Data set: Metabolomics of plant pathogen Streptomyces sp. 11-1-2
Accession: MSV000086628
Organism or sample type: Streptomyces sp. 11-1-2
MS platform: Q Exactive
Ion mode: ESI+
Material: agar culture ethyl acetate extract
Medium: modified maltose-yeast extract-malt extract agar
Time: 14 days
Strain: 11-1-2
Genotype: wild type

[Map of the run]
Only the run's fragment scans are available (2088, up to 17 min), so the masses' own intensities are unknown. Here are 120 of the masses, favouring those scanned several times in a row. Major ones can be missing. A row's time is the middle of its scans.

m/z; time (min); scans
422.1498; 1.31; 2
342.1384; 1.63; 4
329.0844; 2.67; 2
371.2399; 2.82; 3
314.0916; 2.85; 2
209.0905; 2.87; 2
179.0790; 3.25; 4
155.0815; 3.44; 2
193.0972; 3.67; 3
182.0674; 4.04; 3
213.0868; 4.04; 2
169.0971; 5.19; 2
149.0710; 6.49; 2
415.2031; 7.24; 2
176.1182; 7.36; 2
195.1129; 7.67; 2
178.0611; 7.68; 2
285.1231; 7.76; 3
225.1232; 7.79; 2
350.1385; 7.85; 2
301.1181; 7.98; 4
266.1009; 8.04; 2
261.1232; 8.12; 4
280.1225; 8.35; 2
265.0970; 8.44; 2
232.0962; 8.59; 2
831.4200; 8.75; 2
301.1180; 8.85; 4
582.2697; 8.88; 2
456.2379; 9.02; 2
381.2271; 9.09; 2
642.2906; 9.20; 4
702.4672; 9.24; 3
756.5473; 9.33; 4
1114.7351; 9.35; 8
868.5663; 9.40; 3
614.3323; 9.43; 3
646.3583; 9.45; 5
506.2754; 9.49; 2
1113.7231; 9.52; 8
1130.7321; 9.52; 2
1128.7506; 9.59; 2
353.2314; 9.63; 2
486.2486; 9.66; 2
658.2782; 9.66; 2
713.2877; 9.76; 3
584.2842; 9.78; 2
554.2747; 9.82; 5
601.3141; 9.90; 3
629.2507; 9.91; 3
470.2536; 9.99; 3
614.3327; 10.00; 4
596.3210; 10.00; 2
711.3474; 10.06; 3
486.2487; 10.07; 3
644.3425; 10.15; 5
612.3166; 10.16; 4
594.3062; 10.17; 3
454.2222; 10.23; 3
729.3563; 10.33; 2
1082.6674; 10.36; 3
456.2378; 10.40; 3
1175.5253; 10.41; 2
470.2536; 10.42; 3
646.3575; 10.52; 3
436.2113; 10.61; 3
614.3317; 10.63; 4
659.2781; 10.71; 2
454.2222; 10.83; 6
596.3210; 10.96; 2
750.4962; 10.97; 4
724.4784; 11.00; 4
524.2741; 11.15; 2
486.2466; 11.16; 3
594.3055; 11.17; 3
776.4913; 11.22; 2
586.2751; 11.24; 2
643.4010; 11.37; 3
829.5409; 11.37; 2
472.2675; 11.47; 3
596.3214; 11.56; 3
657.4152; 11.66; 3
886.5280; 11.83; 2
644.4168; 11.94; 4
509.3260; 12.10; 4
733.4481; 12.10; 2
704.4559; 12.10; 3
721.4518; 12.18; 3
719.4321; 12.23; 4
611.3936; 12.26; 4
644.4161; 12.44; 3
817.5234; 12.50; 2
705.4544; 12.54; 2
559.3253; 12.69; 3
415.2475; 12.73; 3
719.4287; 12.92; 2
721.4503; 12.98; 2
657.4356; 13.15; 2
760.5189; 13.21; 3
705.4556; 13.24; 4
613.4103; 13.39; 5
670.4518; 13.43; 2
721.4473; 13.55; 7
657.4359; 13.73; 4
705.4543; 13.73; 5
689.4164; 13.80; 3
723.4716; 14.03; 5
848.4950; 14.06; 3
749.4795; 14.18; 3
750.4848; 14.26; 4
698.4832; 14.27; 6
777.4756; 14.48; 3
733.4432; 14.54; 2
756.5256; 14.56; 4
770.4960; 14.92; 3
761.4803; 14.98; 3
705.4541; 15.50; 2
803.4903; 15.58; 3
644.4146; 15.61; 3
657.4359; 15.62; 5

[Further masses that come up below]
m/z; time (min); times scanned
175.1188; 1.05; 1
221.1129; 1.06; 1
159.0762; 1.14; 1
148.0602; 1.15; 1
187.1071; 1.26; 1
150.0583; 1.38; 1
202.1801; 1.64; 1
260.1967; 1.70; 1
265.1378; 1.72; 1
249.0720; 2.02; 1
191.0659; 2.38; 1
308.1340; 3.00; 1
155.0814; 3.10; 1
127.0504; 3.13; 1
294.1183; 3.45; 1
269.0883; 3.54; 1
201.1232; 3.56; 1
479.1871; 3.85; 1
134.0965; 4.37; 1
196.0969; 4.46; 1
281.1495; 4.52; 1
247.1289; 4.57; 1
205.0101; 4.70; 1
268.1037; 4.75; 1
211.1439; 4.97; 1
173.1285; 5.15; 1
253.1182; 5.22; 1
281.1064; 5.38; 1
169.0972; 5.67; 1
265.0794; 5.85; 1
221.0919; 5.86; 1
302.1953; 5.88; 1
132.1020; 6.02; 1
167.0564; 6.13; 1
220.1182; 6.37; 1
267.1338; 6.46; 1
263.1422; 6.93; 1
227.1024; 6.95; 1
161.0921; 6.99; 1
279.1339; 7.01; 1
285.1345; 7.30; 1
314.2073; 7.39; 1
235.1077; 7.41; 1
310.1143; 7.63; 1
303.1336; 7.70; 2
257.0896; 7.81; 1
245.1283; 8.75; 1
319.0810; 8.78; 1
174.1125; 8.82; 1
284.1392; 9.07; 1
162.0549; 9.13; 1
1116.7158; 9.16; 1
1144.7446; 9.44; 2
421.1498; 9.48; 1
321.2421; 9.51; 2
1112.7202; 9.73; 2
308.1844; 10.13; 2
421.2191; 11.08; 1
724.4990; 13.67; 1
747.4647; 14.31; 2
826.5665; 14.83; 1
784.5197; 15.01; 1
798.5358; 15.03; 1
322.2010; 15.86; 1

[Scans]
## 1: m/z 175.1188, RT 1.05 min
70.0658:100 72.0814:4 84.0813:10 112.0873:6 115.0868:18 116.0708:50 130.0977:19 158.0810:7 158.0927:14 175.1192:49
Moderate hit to Arginine, N=C(N)NCCCC(N)C(=O)O; C6H14N4O2 as [M+H]+. The formula is firmer than the structure. Compound class: Carboxylic acids and derivatives.
Peaks: 70.0658 = C4H8N+ (C2H7N3O2 lost); 72.0814 = C4H10N+ (C2H5N3O2 lost); 112.0873 = C5H10N3+ (CH5NO2 lost); 115.0868 = C5H11N2O+ (CH4N2O lost); 116.0708 = C5H10NO2+ (CH5N3 lost); 130.0977 = C5H12N3O+ (CH3NO lost); 158.0927 = C6H12N3O2+ (NH3 lost); 175.1192 = C6H15N4O2+ precursor

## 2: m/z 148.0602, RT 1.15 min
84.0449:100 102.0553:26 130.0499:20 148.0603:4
Best structure, with high confidence: glutamic acid, NC(CCC(=O)O)C(=O)O (C5H9NO4, [M+H]+). Likely class: Carboxylic acids and derivatives.
Candidates for C5H9NO4 [M+H]+, with the chance of each: 94% glutamic acid, NC(CCC(=O)O)C(=O)O; 6% other
Peaks: 84.0449 = C4H6NO+ (CH2O2 + H2O lost); 102.0553 = C4H8NO2+ (CH2O2 lost); 130.0499 = C5H8NO3+ (H2O lost); 148.0603 = C5H10NO4+ precursor

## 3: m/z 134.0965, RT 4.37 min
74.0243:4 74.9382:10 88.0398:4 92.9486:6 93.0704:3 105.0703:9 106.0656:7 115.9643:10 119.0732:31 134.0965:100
Likely Halostachine, CNCC(O)c1ccccc1 (C9H13NO, [M+H-H2O]+).
Candidates for C9H13NO [M+H-H2O]+, with the chance of each: 80% Halostachine, CNCC(O)c1ccccc1; 20% other
Peaks: 93.0704 = C7H9+ (C2H3N lost); 105.0703 = C8H9+ (CH3N lost); 106.0656 = C7H8N+ (C2H4 lost); 119.0732 = C8H9N+•; 134.0965 = C9H12N+ precursor

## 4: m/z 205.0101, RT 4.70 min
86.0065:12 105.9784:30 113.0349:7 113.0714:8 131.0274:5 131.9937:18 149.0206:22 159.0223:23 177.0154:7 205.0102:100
Tentatively 3,4-dithia-7,9-diazabicyclo[4.2.2]decane-8,10-dione, O=C1NC2CSSCC1NC2=O or a related isomer (C6H8N2O2S2, [M+H]+).
Peaks: 86.0065 = C3H4NS+ (C3H5NO2S lost); 105.9784 = C2H4NS2+ (C4H5NO2 lost); 113.0349 = C4H5N2O2+ (C2H4S2 lost); 113.0714 = C5H9N2O+ (COS2 lost); 131.0274 = C4H7N2OS+ (C2H2OS lost); 131.9937 = C4H6NS2+ (C2H3NO2 lost); 149.0206 = C4H9N2S2+ (C2O2 lost); 159.0223 = C5H7N2O2S+ (CH2S lost); 177.0154 = C5H9N2OS2+ (CO lost); 205.0102 = C6H9N2O2S2+ precursor

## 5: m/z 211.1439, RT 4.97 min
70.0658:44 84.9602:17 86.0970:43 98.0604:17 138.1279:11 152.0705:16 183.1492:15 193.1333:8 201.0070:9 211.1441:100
Tentatively Cyclo(proline-leucine), CC(C)CC1NC(=O)C2CCCN2C1=O or a related isomer (C11H18N2O2, [M+H]+). Likely class: Carboxylic acids and derivatives.
Peaks: 70.0658 = C4H8N+ (C7H11NO2 lost); 86.0970 = C5H12N+ (C6H7NO2 lost); 98.0604 = C5H8NO+ (C6H11NO lost); 138.1279 = C9H16N+ (C2H3NO2 lost); 152.0705 = C8H10NO2+ (C3H9N lost); 183.1492 = C10H19N2O+ (CO lost); 193.1333 = C11H17N2O+ (H2O lost); 211.1441 = C11H19N2O2+ precursor

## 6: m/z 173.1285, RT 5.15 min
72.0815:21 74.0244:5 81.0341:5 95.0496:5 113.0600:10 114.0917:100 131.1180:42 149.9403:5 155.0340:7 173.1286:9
[M+H]+ of C8H16N2O2. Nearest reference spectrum N-(4-acetamidobutyl)acetamide, CC(=O)NCCCCNC(C)=O; the fit is partial, so an isomer is as likely. Compound class: Organic acids and derivatives / Carboxylic acids and derivatives.
Peaks: 72.0815 = C4H10N+ (C4H7NO2 lost); 114.0917 = C6H12NO+ (C2H5NO lost); 131.1180 = C6H15N2O+ (C2H2O lost); 173.1286 = C8H17N2O2+ precursor

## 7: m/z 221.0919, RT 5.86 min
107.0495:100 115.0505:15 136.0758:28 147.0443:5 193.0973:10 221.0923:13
Likely O=C1CNC(=O)C(Cc2ccc(O)cc2)N1 or a close isomer (C11H12N2O3, [M+H]+). Likely class: Carboxylic acids and derivatives.
Peaks: 107.0495 = C7H7O+ (C4H6N2O2 lost); 115.0505 = C4H7N2O2+ (C7H6O lost); 136.0758 = C8H10NO+ (C3H3NO2 lost); 147.0443 = C9H7O2+ (C2H6N2O lost); 193.0973 = C10H13N2O2+ (CO lost); 221.0923 = C11H13N2O3+ precursor

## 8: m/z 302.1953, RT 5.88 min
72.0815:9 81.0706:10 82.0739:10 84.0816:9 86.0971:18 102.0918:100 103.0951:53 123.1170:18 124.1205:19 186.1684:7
[M+H]+ of C15H27NO5; best candidate, uncertain: CC1(C)CC(OC(=O)CCC(=O)O)CC(C)(C)N1CCO.
Candidates for C15H27NO5 [M+H]+, with the chance of each: 61% CC1(C)CC(OC(=O)CCC(=O)O)CC(C)(C)N1CCO; 5% CC1(C)CC(O)CC(C)(C)N1CCOC(=O)CCC(=O)O; 4% CCON1C(C)(C)CC(OC(=O)CCC(=O)O)CC1(C)C; 3% CC(O)N1C(C)(C)CC(OC(=O)CCC(=O)O)CC1(C)C; 27% other
Peaks: 72.0815 = C4H10N+; 81.0706 = C6H9+; 84.0816 = C5H10N+; 86.0971 = C5H12N+; 102.0918 = C5H12NO+; 123.1170 = C9H15+ (C6H13NO5 lost)

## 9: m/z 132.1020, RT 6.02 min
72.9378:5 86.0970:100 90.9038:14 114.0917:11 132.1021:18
Tentatively Leucine, CC(C)CC(N)C(=O)O or a related isomer (C6H13NO2, [M+H]+). Likely class: Carboxylic acids and derivatives.
Peaks: 86.0970 = C5H12N+ (CH2O2 lost); 114.0917 = C6H12NO+ (H2O lost); 132.1021 = C6H14NO2+ precursor

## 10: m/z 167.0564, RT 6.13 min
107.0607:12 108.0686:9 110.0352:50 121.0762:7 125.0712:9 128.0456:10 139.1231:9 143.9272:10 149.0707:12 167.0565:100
[M+H]+ of C6H6N4O2; best candidate, uncertain: 1-Methylxanthine, Cn1c(=O)[nH]c2nc[nH]c2c1=O.

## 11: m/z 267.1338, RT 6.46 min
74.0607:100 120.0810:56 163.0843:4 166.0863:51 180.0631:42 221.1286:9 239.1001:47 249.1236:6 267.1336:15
Formula C13H18N2O4, ion [M+H]+. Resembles H-Thr-Phe-OH (CC(O)C(N)C(=O)NC(Cc1ccccc1)C(=O)O) but not peak for peak; possibly an isomer. Class: Organic acids and derivatives > Carboxylic acids and derivatives.
Peaks: 74.0607 = C3H8NO+ (C10H11NO3 lost); 120.0810 = C8H10N+ (C5H9NO4 lost); 166.0863 = C9H12NO2+ (C4H7NO2 lost); 221.1286 = C12H17N2O2+ (CH2O2 lost); 249.1236 = C13H17N2O3+ (H2O lost); 267.1336 = C13H19N2O4+ precursor

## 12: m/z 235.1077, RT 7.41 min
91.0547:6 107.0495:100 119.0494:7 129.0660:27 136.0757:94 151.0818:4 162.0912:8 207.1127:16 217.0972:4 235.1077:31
Tentatively cyclo(L-Tyr-Ala), CC1NC(=O)C(Cc2ccc(O)cc2)NC1=O or a related isomer (C12H14N2O3, [M+H]+). Likely class: Carboxylic acids and derivatives.
Peaks: 91.0547 = C7H7+ (C5H8N2O3 lost); 107.0495 = C7H7O+ (C5H8N2O2 lost); 119.0494 = C8H7O+ (C4H8N2O2 lost); 129.0660 = C5H9N2O2+ (C7H6O lost); 136.0757 = C8H10NO+ (C4H5NO2 lost); 162.0912 = C10H12NO+ (C2H3NO2 lost); 207.1127 = C11H15N2O2+ (CO lost); 217.0972 = C12H13N2O2+ (H2O lost); 235.1077 = C12H15N2O3+ precursor

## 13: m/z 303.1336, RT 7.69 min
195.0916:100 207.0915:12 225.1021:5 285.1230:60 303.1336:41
[M+H]+ of C16H18N2O4; best candidate, uncertain: Aspergillspin B, OCC(O)C(O)CC(O)c1nccc2c1[nH]c1ccccc12. Likely class: Harmala alkaloids.
Candidates for C16H18N2O4 [M+H]+, with the chance of each: 62% Aspergillspin B, OCC(O)C(O)CC(O)c1nccc2c1[nH]c1ccccc12; 38% other
Peaks: 195.0916 = C13H11N2+ (C3H8O4 lost); 207.0915 = C14H11N2+; 225.1021 = C14H13N2O+ (C2H6O3 lost); 285.1230 = C16H17N2O3+ (H2O lost); 303.1336 = C16H19N2O4+ precursor

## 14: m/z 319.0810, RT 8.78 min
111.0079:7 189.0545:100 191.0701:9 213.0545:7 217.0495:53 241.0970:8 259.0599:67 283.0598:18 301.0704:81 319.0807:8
Likely Octoketide 4b, Cc1cc(O)cc2c1C(=O)CC(O)(Cc1cc(=O)cc(O)o1)O2 (C16H14O7, [M+H]+).
Candidates for C16H14O7 [M+H]+, with the chance of each: 71% Octoketide 4b, Cc1cc(O)cc2c1C(=O)CC(O)(Cc1cc(=O)cc(O)o1)O2; 4% CC1(O)CC(=O)c2c(Cc3cc(O)cc(=O)o3)cc(O)cc2O1; 25% other
Peaks: 111.0079 = C5H3O3+; 189.0545 = C11H9O3+ (C5H6O4 lost); 191.0701 = C11H11O3+ (C5H4O4 lost); 213.0545 = C13H9O3+ (C3H6O4 lost); 217.0495 = C12H9O4+ (C4H6O3 lost); 259.0599 = C14H11O5+ (C2H4O2 lost); 283.0598 = C16H11O5+ (2 H2O lost); 301.0704 = C16H13O6+ (H2O lost); 319.0807 = C16H15O7+ precursor

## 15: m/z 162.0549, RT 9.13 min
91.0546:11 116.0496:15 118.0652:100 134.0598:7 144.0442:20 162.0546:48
Neutral formula C9H7NO2 ([M+H]+); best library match Indole-3-carboxylic acid, SMILES O=C(O)c1c[nH]c2ccccc12. Belongs to Organoheterocyclic compounds / Indoles and derivatives.
Peaks: 91.0546 = C7H7+ (C2HNO2 lost); 116.0496 = C8H6N+ (CH2O2 lost); 118.0652 = C8H8N+ (CO2 lost); 134.0598 = C8H8NO+ (CO lost); 144.0442 = C9H6NO+ (H2O lost); 162.0546 = C9H8NO2+ precursor

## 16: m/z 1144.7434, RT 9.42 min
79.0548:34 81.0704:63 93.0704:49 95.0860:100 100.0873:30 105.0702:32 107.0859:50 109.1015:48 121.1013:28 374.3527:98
Tentatively CNC(=N)NCCCCCC=C(C)CC(C)C1OC(=O)C(C)C(O)C=CC(C)C(O)CC(O)C(C)C(O)CCC(C)C(O)CC2(O)OC(CC(OC(=O)CC(=O)OC)CC(O)CC(O)C(C)C(O)C(C)=CCCC1C)CC(O)C2O or a related isomer (C59H105N3O18, [M+H]+).
Candidates for C59H105N3O18 [M+H]+, with the chance of each: 18% CNC(=N)NCCCCCC=C(C)CC(C)C1OC(=O)C(C)C(O)C=CC(C)C(O)CC(O)C(C)C(O)CCC(C)C(O)CC2(O)OC(CC(OC(=O)CC(=O)OC)CC(O)CC(O)C(C)C(O)C(C)=CCCC1C)CC(O)C2O; 6% Methyl guanidylfungin A, CNC(=N)NCCCCCC=C(C)CC(C)C1OC(=O)C(C)C(O)C=CC(C)C(O)CC(O)C(C)C(O)CCC(C)C(O)CC2(OC)OC(CC(OC(=O)CC(=O)O)CC(O)CC(O)C(C)C(O)C(C)=CCCC1C)CC(O)C2O; 76% other
Peaks: 79.0548 = C6H7+; 81.0704 = C6H9+; 93.0704 = C7H9+; 95.0860 = C7H11+; 100.0873 = C4H10N3+; 105.0702 = C8H9+; 107.0859 = C8H11+; 109.1015 = C8H13+; 121.1013 = C9H13+; 374.3527 = C24H44N3+

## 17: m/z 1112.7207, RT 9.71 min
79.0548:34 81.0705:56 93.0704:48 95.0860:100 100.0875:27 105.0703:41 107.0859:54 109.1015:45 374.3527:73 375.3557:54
Tentatively CNC(=N)NCCCCCC=C(C)CC(C)C1OC(=O)C(C)C(O)C=CC(C)C(O)CC(O)C(C)C(O)CCC(C)C(O)CC2(O)OC(CC(O)CC(OC(=O)CC(=O)O)CC(O)C(C)C(O)C(C)=CCCC1C)CC(O)C2O or a related isomer (C58H103N3O18, [M+H-H2O]+). Likely class: Macrolides and analogues.
Peaks: 79.0548 = C6H7+; 81.0705 = C6H9+; 93.0704 = C7H9+; 95.0860 = C7H11+; 100.0875 = C4H10N3+; 105.0703 = C8H9+; 107.0859 = C8H11+; 109.1015 = C8H13+; 374.3527 = C24H44N3+

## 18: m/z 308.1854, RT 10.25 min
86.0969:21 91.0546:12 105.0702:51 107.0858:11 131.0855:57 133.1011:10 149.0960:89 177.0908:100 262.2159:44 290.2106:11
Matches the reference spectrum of C-7-methyl substituted CFA-Ile. Formula C17H25NO4, ion [M+H]+, structure CCC(C)C(NC(=O)C1=CC(C)CC2C(=O)CCC12)C(=O)O. No standard was run, so an isomer is possible.
Peaks: 86.0969 = C5H12N+; 91.0546 = C7H7+; 105.0702 = C8H9+; 107.0858 = C8H11+; 131.0855 = C10H11+ (C7H15NO4 lost); 133.1011 = C10H13+ (C7H13NO4 lost); 149.0960 = C10H13O+ (C7H13NO3 lost); 177.0908 = C11H13O2+ (C6H13NO2 lost)

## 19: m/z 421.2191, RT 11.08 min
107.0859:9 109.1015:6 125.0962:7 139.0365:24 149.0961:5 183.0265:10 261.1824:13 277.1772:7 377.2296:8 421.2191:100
Tentatively Neorustmicin B, CCC1OC(=O)C(C)C(=O)C2(O)COC(OC)(CC(C)CC(C)=CC1(C)O)C2 or a related isomer (C21H34O7, [M+Na]+).
Candidates for C21H34O7 [M+Na]+, with the chance of each: 24% Neorustmicin B, CCC1OC(=O)C(C)C(=O)C2(O)COC(OC)(CC(C)CC(C)=CC1(C)O)C2; 76% other
Peaks: 107.0859 = C8H11+; 109.1015 = C8H13+; 125.0962 = C8H13O+; 139.0365 = C5H8NaO3+; 149.0961 = C10H13O+; 183.0265 = C6H8NaO5+; 261.1824 = C15H26NaO2+ (C6H8O5 lost); 277.1772 = C15H26NaO3+ (C6H8O4 lost); 377.2296 = C20H34NaO5+ (CO2 lost); 421.2191 = C21H34NaO7+ precursor

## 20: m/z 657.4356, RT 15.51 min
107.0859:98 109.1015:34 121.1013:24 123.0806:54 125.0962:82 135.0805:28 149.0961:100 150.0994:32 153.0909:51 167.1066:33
Tentatively C=CC=CCCC1OC2CCC3(C)OC4C(O)CC5(C)OC(CCC=C(C)C(C)=CC=O)C(C)CC5OC4CC3OC2CCC1(C)O or a related isomer (C39H60O8, [M+H]+).
Candidates for C39H60O8 [M+H]+, with the chance of each: 15% C=CC=CCCC1OC2CCC3(C)OC4C(O)CC5(C)OC(CCC=C(C)C(C)=CC=O)C(C)CC5OC4CC3OC2CCC1(C)O; 10% C=CC=CCCC1CC(C)(O)CC2OC3CC4OC5CC(C)C(CCC=C(C)C(C)=CC=O)OC5(C)CC(O)C4OC3(C)CCC2O1; 75% other
Peaks: 107.0859 = C8H11+; 109.1015 = C8H13+; 121.1013 = C9H13+; 123.0806 = C8H11O+; 125.0962 = C8H13O+; 135.0805 = C9H11O+; 149.0961 = C10H13O+; 153.0909 = C9H13O2+; 167.1066 = C10H15O2+

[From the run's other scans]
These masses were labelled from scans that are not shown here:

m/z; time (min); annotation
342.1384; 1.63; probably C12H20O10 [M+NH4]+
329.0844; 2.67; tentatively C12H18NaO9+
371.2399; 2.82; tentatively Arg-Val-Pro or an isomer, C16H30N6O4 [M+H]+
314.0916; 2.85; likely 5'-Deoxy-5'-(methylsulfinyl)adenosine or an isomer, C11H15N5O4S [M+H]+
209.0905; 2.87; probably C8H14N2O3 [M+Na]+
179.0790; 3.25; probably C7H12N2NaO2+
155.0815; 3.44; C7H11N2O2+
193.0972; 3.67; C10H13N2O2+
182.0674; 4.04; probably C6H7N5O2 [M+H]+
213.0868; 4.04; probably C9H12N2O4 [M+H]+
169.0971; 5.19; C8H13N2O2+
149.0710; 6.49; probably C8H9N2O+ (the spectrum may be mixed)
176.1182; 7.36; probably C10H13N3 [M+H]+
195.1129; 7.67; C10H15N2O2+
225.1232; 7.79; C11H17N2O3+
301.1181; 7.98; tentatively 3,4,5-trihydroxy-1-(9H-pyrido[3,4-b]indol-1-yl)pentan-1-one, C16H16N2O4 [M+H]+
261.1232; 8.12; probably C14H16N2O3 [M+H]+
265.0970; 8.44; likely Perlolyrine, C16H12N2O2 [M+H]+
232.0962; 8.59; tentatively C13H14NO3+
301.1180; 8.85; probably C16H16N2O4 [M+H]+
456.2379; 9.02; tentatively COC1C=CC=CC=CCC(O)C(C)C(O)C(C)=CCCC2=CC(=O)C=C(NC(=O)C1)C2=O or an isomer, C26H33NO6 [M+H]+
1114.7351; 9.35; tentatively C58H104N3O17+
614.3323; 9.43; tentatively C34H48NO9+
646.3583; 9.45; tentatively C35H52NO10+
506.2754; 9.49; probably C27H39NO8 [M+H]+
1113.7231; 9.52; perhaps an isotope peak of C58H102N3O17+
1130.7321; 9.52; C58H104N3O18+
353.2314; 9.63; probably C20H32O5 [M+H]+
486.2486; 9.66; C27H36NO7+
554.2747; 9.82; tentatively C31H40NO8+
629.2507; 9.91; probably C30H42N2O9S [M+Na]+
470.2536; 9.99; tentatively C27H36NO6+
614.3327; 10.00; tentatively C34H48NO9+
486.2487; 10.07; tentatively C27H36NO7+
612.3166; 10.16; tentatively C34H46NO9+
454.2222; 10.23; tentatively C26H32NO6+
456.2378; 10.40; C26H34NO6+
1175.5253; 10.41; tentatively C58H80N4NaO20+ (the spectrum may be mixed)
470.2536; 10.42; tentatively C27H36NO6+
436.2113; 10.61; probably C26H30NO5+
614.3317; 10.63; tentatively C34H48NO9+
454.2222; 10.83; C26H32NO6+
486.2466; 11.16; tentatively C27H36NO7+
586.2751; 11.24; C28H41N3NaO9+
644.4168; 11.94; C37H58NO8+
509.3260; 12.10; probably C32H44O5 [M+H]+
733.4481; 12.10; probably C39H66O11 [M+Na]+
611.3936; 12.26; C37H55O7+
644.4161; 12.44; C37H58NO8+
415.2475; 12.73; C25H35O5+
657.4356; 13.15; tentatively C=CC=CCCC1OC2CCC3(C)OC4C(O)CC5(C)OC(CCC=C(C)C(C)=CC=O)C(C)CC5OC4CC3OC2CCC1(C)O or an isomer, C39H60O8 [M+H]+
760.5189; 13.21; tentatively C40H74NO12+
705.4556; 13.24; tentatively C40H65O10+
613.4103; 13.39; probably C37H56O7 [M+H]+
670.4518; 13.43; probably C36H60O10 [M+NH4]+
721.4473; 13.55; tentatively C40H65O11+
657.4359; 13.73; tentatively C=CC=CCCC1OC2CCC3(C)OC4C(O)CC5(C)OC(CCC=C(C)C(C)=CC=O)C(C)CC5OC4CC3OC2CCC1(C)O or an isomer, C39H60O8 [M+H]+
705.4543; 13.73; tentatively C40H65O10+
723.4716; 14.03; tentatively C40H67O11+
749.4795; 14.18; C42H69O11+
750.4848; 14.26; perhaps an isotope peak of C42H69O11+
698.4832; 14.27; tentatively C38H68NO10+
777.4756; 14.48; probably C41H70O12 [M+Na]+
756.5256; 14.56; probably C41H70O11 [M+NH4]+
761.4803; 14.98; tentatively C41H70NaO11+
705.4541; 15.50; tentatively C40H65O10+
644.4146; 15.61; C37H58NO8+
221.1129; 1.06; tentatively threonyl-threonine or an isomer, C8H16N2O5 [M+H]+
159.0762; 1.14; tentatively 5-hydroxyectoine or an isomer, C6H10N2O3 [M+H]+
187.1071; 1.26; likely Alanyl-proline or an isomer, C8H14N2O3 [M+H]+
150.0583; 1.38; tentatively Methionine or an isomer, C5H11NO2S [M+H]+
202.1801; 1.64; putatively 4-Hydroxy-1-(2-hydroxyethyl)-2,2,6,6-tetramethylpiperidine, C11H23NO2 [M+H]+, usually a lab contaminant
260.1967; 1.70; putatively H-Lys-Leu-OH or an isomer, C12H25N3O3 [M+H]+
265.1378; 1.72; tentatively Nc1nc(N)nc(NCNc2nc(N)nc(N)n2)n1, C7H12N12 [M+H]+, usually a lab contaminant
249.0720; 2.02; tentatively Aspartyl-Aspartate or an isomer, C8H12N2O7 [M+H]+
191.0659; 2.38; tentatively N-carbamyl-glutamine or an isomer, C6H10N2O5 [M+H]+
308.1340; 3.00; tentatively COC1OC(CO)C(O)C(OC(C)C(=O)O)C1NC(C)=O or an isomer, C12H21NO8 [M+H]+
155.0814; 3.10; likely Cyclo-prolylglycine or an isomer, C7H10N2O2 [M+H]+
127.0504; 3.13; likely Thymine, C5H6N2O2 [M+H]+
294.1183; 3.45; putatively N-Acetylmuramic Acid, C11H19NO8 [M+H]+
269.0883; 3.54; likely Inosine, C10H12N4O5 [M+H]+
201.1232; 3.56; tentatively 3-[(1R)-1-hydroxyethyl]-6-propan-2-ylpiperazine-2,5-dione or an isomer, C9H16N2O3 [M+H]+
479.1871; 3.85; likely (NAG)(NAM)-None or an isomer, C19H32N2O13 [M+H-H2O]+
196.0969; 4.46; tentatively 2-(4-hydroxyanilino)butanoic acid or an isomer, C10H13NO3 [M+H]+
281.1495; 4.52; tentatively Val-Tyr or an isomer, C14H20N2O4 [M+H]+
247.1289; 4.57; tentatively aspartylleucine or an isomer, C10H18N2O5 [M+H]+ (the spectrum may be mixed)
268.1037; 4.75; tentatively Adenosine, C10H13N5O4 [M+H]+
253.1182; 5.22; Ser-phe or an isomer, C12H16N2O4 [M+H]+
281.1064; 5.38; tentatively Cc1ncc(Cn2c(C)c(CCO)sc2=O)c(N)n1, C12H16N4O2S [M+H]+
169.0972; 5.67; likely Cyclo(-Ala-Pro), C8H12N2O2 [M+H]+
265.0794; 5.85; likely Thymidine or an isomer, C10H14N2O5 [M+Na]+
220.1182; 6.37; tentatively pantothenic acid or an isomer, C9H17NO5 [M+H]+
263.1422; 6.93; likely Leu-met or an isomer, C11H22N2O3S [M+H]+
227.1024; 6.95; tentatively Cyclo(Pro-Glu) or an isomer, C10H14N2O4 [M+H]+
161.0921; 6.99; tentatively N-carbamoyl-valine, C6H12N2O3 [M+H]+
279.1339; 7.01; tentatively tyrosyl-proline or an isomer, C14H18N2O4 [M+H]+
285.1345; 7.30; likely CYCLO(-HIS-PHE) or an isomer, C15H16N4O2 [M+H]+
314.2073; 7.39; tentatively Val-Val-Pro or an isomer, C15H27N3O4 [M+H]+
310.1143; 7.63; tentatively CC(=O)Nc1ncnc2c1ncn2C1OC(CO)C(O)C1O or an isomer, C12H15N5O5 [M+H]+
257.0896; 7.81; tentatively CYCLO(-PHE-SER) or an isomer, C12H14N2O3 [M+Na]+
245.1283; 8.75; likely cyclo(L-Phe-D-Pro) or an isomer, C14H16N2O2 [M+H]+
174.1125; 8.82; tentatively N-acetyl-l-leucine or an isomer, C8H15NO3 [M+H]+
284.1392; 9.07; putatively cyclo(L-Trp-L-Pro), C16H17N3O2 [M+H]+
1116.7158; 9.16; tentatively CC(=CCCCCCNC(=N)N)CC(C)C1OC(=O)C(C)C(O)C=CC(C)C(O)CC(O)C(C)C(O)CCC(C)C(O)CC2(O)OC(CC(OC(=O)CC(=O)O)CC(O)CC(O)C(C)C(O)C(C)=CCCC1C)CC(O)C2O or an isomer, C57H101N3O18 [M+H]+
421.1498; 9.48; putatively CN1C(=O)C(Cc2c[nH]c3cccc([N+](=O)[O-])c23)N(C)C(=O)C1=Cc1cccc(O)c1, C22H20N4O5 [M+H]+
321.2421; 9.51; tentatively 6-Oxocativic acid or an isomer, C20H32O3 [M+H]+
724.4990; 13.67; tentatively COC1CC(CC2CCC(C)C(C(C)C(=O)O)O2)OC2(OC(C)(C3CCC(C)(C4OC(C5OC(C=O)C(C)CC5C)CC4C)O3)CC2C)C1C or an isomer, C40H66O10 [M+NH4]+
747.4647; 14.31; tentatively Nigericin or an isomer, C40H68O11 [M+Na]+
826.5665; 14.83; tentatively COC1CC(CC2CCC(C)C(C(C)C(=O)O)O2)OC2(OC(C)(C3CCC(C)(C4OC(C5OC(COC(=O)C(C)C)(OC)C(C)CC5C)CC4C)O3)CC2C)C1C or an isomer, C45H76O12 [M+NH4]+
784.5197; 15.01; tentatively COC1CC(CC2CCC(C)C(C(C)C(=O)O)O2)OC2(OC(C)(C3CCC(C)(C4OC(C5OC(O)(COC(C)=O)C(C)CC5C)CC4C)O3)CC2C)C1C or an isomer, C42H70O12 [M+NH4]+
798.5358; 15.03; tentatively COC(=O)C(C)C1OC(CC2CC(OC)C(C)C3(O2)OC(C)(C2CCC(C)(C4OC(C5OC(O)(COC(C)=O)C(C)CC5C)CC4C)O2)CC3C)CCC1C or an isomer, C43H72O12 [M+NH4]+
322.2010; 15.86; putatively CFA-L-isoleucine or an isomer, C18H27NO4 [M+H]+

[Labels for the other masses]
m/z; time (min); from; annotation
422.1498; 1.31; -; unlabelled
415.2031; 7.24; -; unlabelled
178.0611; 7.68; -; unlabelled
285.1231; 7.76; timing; probably [M+H-H2O]+ of the molecule that gives 303.1336 (tentatively Aspergillspin B)
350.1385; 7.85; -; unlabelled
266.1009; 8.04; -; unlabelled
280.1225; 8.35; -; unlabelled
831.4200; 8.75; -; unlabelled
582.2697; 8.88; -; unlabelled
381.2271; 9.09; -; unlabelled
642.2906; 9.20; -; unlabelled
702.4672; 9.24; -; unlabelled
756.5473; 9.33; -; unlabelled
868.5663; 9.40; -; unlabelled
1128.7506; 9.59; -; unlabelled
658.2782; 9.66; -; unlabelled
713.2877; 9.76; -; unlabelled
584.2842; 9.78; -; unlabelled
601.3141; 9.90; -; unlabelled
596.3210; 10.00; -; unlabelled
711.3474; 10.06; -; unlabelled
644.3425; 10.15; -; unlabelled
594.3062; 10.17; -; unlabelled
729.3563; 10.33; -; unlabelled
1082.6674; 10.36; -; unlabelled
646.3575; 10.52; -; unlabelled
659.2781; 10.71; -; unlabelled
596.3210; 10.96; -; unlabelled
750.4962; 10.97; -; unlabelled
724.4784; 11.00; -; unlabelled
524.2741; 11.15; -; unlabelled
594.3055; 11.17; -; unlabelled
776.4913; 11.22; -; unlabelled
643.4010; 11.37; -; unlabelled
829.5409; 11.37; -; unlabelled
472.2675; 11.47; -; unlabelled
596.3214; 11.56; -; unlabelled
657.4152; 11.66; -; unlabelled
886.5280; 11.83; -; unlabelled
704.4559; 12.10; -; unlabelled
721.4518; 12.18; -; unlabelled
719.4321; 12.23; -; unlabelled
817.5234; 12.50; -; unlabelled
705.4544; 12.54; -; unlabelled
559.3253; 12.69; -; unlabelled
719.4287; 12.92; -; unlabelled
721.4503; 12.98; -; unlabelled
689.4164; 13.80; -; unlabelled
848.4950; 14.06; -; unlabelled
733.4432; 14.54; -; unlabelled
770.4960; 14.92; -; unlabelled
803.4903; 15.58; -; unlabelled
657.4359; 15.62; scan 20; tentatively C=CC=CCCC1OC2CCC3(C)OC4C(O)CC5(C)OC(CCC=C(C)C(C)=CC=O)C(C)CC5OC4CC3OC2CCC1(C)O or an isomer, C39H60O8 [M+H]+
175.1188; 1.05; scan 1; tentatively Arginine or an isomer, C6H14N4O2 [M+H]+
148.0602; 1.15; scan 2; glutamic acid, C5H9NO4 [M+H]+
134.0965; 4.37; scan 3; likely Halostachine, C9H13NO [M+H-H2O]+
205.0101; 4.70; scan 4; tentatively 3,4-dithia-7,9-diazabicyclo[4.2.2]decane-8,10-dione or an isomer, C6H8N2O2S2 [M+H]+
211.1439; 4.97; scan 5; tentatively Cyclo(proline-leucine) or an isomer, C11H18N2O2 [M+H]+
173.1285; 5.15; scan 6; tentatively N-(4-acetamidobutyl)acetamide or an isomer, C8H16N2O2 [M+H]+
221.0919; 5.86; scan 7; likely O=C1CNC(=O)C(Cc2ccc(O)cc2)N1 or an isomer, C11H12N2O3 [M+H]+
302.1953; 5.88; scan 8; tentatively CC1(C)CC(OC(=O)CCC(=O)O)CC(C)(C)N1CCO, C15H27NO5 [M+H]+, usually a lab contaminant
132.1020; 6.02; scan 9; tentatively Leucine or an isomer, C6H13NO2 [M+H]+
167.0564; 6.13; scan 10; tentatively 1-Methylxanthine, C6H6N4O2 [M+H]+
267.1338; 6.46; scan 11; tentatively H-Thr-Phe-OH or an isomer, C13H18N2O4 [M+H]+
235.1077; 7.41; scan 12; tentatively cyclo(L-Tyr-Ala) or an isomer, C12H14N2O3 [M+H]+
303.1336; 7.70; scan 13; tentatively Aspergillspin B, C16H18N2O4 [M+H]+
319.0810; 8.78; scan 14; likely Octoketide 4b, C16H14O7 [M+H]+
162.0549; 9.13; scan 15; putatively Indole-3-carboxylic acid, C9H7NO2 [M+H]+
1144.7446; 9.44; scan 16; tentatively CNC(=N)NCCCCCC=C(C)CC(C)C1OC(=O)C(C)C(O)C=CC(C)C(O)CC(O)C(C)C(O)CCC(C)C(O)CC2(O)OC(CC(OC(=O)CC(=O)OC)CC(O)CC(O)C(C)C(O)C(C)=CCCC1C)CC(O)C2O or an isomer, C59H105N3O18 [M+H]+
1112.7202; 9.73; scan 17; tentatively CNC(=N)NCCCCCC=C(C)CC(C)C1OC(=O)C(C)C(O)C=CC(C)C(O)CC(O)C(C)C(O)CCC(C)C(O)CC2(O)OC(CC(O)CC(OC(=O)CC(=O)O)CC(O)C(C)C(O)C(C)=CCCC1C)CC(O)C2O or an isomer, C58H103N3O18 [M+H-H2O]+
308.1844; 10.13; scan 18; putatively C-7-methyl substituted CFA-Ile or an isomer, C17H25NO4 [M+H]+
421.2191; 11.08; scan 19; tentatively Neorustmicin B or an isomer, C21H34O7 [M+Na]+

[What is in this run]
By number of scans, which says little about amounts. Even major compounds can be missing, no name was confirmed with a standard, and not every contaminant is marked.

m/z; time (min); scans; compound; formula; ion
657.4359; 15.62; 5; tentatively C=CC=CCCC1OC2CCC3(C)OC4C(O)CC5(C)OC(CCC=C(C)C(C)=CC=O)C(C)CC5OC4CC3OC2CCC1(C)O or an isomer; C39H60O8; [M+H]+
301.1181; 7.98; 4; tentatively 3,4,5-trihydroxy-1-(9H-pyrido[3,4-b]indol-1-yl)pentan-1-one; C16H16N2O4; [M+H]+
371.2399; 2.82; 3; tentatively Arg-Val-Pro or an isomer; C16H30N6O4; [M+H]+
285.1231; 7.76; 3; tentatively Aspergillspin B; C16H18N2O4; probably [M+H-H2O]+
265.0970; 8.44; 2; likely Perlolyrine; C16H12N2O2; [M+H]+
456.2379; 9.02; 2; tentatively COC1C=CC=CC=CCC(O)C(C)C(O)C(C)=CCCC2=CC(=O)C=C(NC(=O)C1)C2=O or an isomer; C26H33NO6; [M+H]+
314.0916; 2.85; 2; likely 5'-Deoxy-5'-(methylsulfinyl)adenosine or an isomer; C11H15N5O4S; [M+H]+
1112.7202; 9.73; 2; tentatively CNC(=N)NCCCCCC=C(C)CC(C)C1OC(=O)C(C)C(O)C=CC(C)C(O)CC(O)C(C)C(O)CCC(C)C(O)CC2(O)OC(CC(O)CC(OC(=O)CC(=O)O)CC(O)C(C)C(O)C(C)=CCCC1C)CC(O)C2O or an isomer; C58H103N3O18; [M+H-H2O]+
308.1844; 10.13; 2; putatively C-7-methyl substituted CFA-Ile or an isomer; C17H25NO4; [M+H]+
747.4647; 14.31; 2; tentatively Nigericin or an isomer; C40H68O11; [M+Na]+
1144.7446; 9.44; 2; tentatively CNC(=N)NCCCCCC=C(C)CC(C)C1OC(=O)C(C)C(O)C=CC(C)C(O)CC(O)C(C)C(O)CCC(C)C(O)CC2(O)OC(CC(OC(=O)CC(=O)OC)CC(O)CC(O)C(C)C(O)C(C)=CCCC1C)CC(O)C2O or an isomer; C59H105N3O18; [M+H]+
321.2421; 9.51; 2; tentatively 6-Oxocativic acid or an isomer; C20H32O3; [M+H]+
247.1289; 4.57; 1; tentatively aspartylleucine or an isomer (the spectrum may be mixed); C10H18N2O5; [M+H]+
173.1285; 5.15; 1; tentatively N-(4-acetamidobutyl)acetamide or an isomer; C8H16N2O2; [M+H]+
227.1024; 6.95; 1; tentatively Cyclo(Pro-Glu) or an isomer; C10H14N2O4; [M+H]+
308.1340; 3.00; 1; tentatively COC1OC(CO)C(O)C(OC(C)C(=O)O)C1NC(C)=O or an isomer; C12H21NO8; [M+H]+
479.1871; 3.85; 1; likely (NAG)(NAM)-None or an isomer; C19H32N2O13; [M+H-H2O]+
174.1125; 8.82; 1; tentatively N-acetyl-l-leucine or an isomer; C8H15NO3; [M+H]+
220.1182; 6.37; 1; tentatively pantothenic acid or an isomer; C9H17NO5; [M+H]+
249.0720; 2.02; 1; tentatively Aspartyl-Aspartate or an isomer; C8H12N2O7; [M+H]+
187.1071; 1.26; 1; likely Alanyl-proline or an isomer; C8H14N2O3; [M+H]+
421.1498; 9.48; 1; putatively CN1C(=O)C(Cc2c[nH]c3cccc([N+](=O)[O-])c23)N(C)C(=O)C1=Cc1cccc(O)c1; C22H20N4O5; [M+H]+
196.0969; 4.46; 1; tentatively 2-(4-hydroxyanilino)butanoic acid or an isomer; C10H13NO3; [M+H]+
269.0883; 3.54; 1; likely Inosine; C10H12N4O5; [M+H]+
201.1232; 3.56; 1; tentatively 3-[(1R)-1-hydroxyethyl]-6-propan-2-ylpiperazine-2,5-dione or an isomer; C9H16N2O3; [M+H]+
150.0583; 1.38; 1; tentatively Methionine or an isomer; C5H11NO2S; [M+H]+
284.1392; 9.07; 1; putatively cyclo(L-Trp-L-Pro); C16H17N3O2; [M+H]+
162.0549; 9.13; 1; putatively Indole-3-carboxylic acid; C9H7NO2; [M+H]+
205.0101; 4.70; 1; tentatively 3,4-dithia-7,9-diazabicyclo[4.2.2]decane-8,10-dione or an isomer; C6H8N2O2S2; [M+H]+
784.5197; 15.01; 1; tentatively COC1CC(CC2CCC(C)C(C(C)C(=O)O)O2)OC2(OC(C)(C3CCC(C)(C4OC(C5OC(O)(COC(C)=O)C(C)CC5C)CC4C)O3)CC2C)C1C or an isomer; C42H70O12; [M+NH4]+
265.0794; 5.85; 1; likely Thymidine or an isomer; C10H14N2O5; [M+Na]+
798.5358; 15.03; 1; tentatively COC(=O)C(C)C1OC(CC2CC(OC)C(C)C3(O2)OC(C)(C2CCC(C)(C4OC(C5OC(O)(COC(C)=O)C(C)CC5C)CC4C)O2)CC3C)CCC1C or an isomer; C43H72O12; [M+NH4]+
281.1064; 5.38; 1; tentatively Cc1ncc(Cn2c(C)c(CCO)sc2=O)c(N)n1; C12H16N4O2S; [M+H]+
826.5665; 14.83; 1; tentatively COC1CC(CC2CCC(C)C(C(C)C(=O)O)O2)OC2(OC(C)(C3CCC(C)(C4OC(C5OC(COC(=O)C(C)C)(OC)C(C)CC5C)CC4C)O3)CC2C)C1C or an isomer; C45H76O12; [M+NH4]+
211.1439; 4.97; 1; tentatively Cyclo(proline-leucine) or an isomer; C11H18N2O2; [M+H]+
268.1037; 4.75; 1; tentatively Adenosine; C10H13N5O4; [M+H]+
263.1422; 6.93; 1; likely Leu-met or an isomer; C11H22N2O3S; [M+H]+
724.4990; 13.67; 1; tentatively COC1CC(CC2CCC(C)C(C(C)C(=O)O)O2)OC2(OC(C)(C3CCC(C)(C4OC(C5OC(C=O)C(C)CC5C)CC4C)O3)CC2C)C1C or an isomer; C40H66O10; [M+NH4]+
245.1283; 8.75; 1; likely cyclo(L-Phe-D-Pro) or an isomer; C14H16N2O2; [M+H]+
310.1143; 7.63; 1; tentatively CC(=O)Nc1ncnc2c1ncn2C1OC(CO)C(O)C1O or an isomer; C12H15N5O5; [M+H]+
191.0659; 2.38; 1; tentatively N-carbamyl-glutamine or an isomer; C6H10N2O5; [M+H]+
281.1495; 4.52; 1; tentatively Val-Tyr or an isomer; C14H20N2O4; [M+H]+
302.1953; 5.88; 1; tentatively CC1(C)CC(OC(=O)CCC(=O)O)CC(C)(C)N1CCO, usually a lab contaminant; C15H27NO5; [M+H]+
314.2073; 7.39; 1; tentatively Val-Val-Pro or an isomer; C15H27N3O4; [M+H]+
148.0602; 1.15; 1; glutamic acid; C5H9NO4; [M+H]+
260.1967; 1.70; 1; putatively H-Lys-Leu-OH or an isomer; C12H25N3O3; [M+H]+
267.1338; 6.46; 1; tentatively H-Thr-Phe-OH or an isomer; C13H18N2O4; [M+H]+
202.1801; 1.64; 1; putatively 4-Hydroxy-1-(2-hydroxyethyl)-2,2,6,6-tetramethylpiperidine, usually a lab contaminant; C11H23NO2; [M+H]+
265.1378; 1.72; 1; tentatively Nc1nc(N)nc(NCNc2nc(N)nc(N)n2)n1, usually a lab contaminant; C7H12N12; [M+H]+
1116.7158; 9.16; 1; tentatively CC(=CCCCCCNC(=N)N)CC(C)C1OC(=O)C(C)C(O)C=CC(C)C(O)CC(O)C(C)C(O)CCC(C)C(O)CC2(O)OC(CC(OC(=O)CC(=O)O)CC(O)CC(O)C(C)C(O)C(C)=CCCC1C)CC(O)C2O or an isomer; C57H101N3O18; [M+H]+
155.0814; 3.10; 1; likely Cyclo-prolylglycine or an isomer; C7H10N2O2; [M+H]+
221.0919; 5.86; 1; likely O=C1CNC(=O)C(Cc2ccc(O)cc2)N1 or an isomer; C11H12N2O3; [M+H]+
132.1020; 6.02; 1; tentatively Leucine or an isomer; C6H13NO2; [M+H]+
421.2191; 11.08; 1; tentatively Neorustmicin B or an isomer; C21H34O7; [M+Na]+
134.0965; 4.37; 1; likely Halostachine; C9H13NO; [M+H-H2O]+
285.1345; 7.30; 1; likely CYCLO(-HIS-PHE) or an isomer; C15H16N4O2; [M+H]+
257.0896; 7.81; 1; tentatively CYCLO(-PHE-SER) or an isomer; C12H14N2O3; [M+Na]+
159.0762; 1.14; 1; tentatively 5-hydroxyectoine or an isomer; C6H10N2O3; [M+H]+
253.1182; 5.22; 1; Ser-phe or an isomer; C12H16N2O4; [M+H]+
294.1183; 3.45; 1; putatively N-Acetylmuramic Acid; C11H19NO8; [M+H]+
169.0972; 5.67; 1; likely Cyclo(-Ala-Pro); C8H12N2O2; [M+H]+
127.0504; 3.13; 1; likely Thymine; C5H6N2O2; [M+H]+
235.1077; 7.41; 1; tentatively cyclo(L-Tyr-Ala) or an isomer; C12H14N2O3; [M+H]+
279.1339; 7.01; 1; tentatively tyrosyl-proline or an isomer; C14H18N2O4; [M+H]+
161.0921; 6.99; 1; tentatively N-carbamoyl-valine; C6H12N2O3; [M+H]+
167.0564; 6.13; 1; tentatively 1-Methylxanthine; C6H6N4O2; [M+H]+
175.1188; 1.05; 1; tentatively Arginine or an isomer; C6H14N4O2; [M+H]+
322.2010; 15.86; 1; putatively CFA-L-isoleucine or an isomer; C18H27NO4; [M+H]+
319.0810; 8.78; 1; likely Octoketide 4b; C16H14O7; [M+H]+
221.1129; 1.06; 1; tentatively threonyl-threonine or an isomer; C8H16N2O5; [M+H]+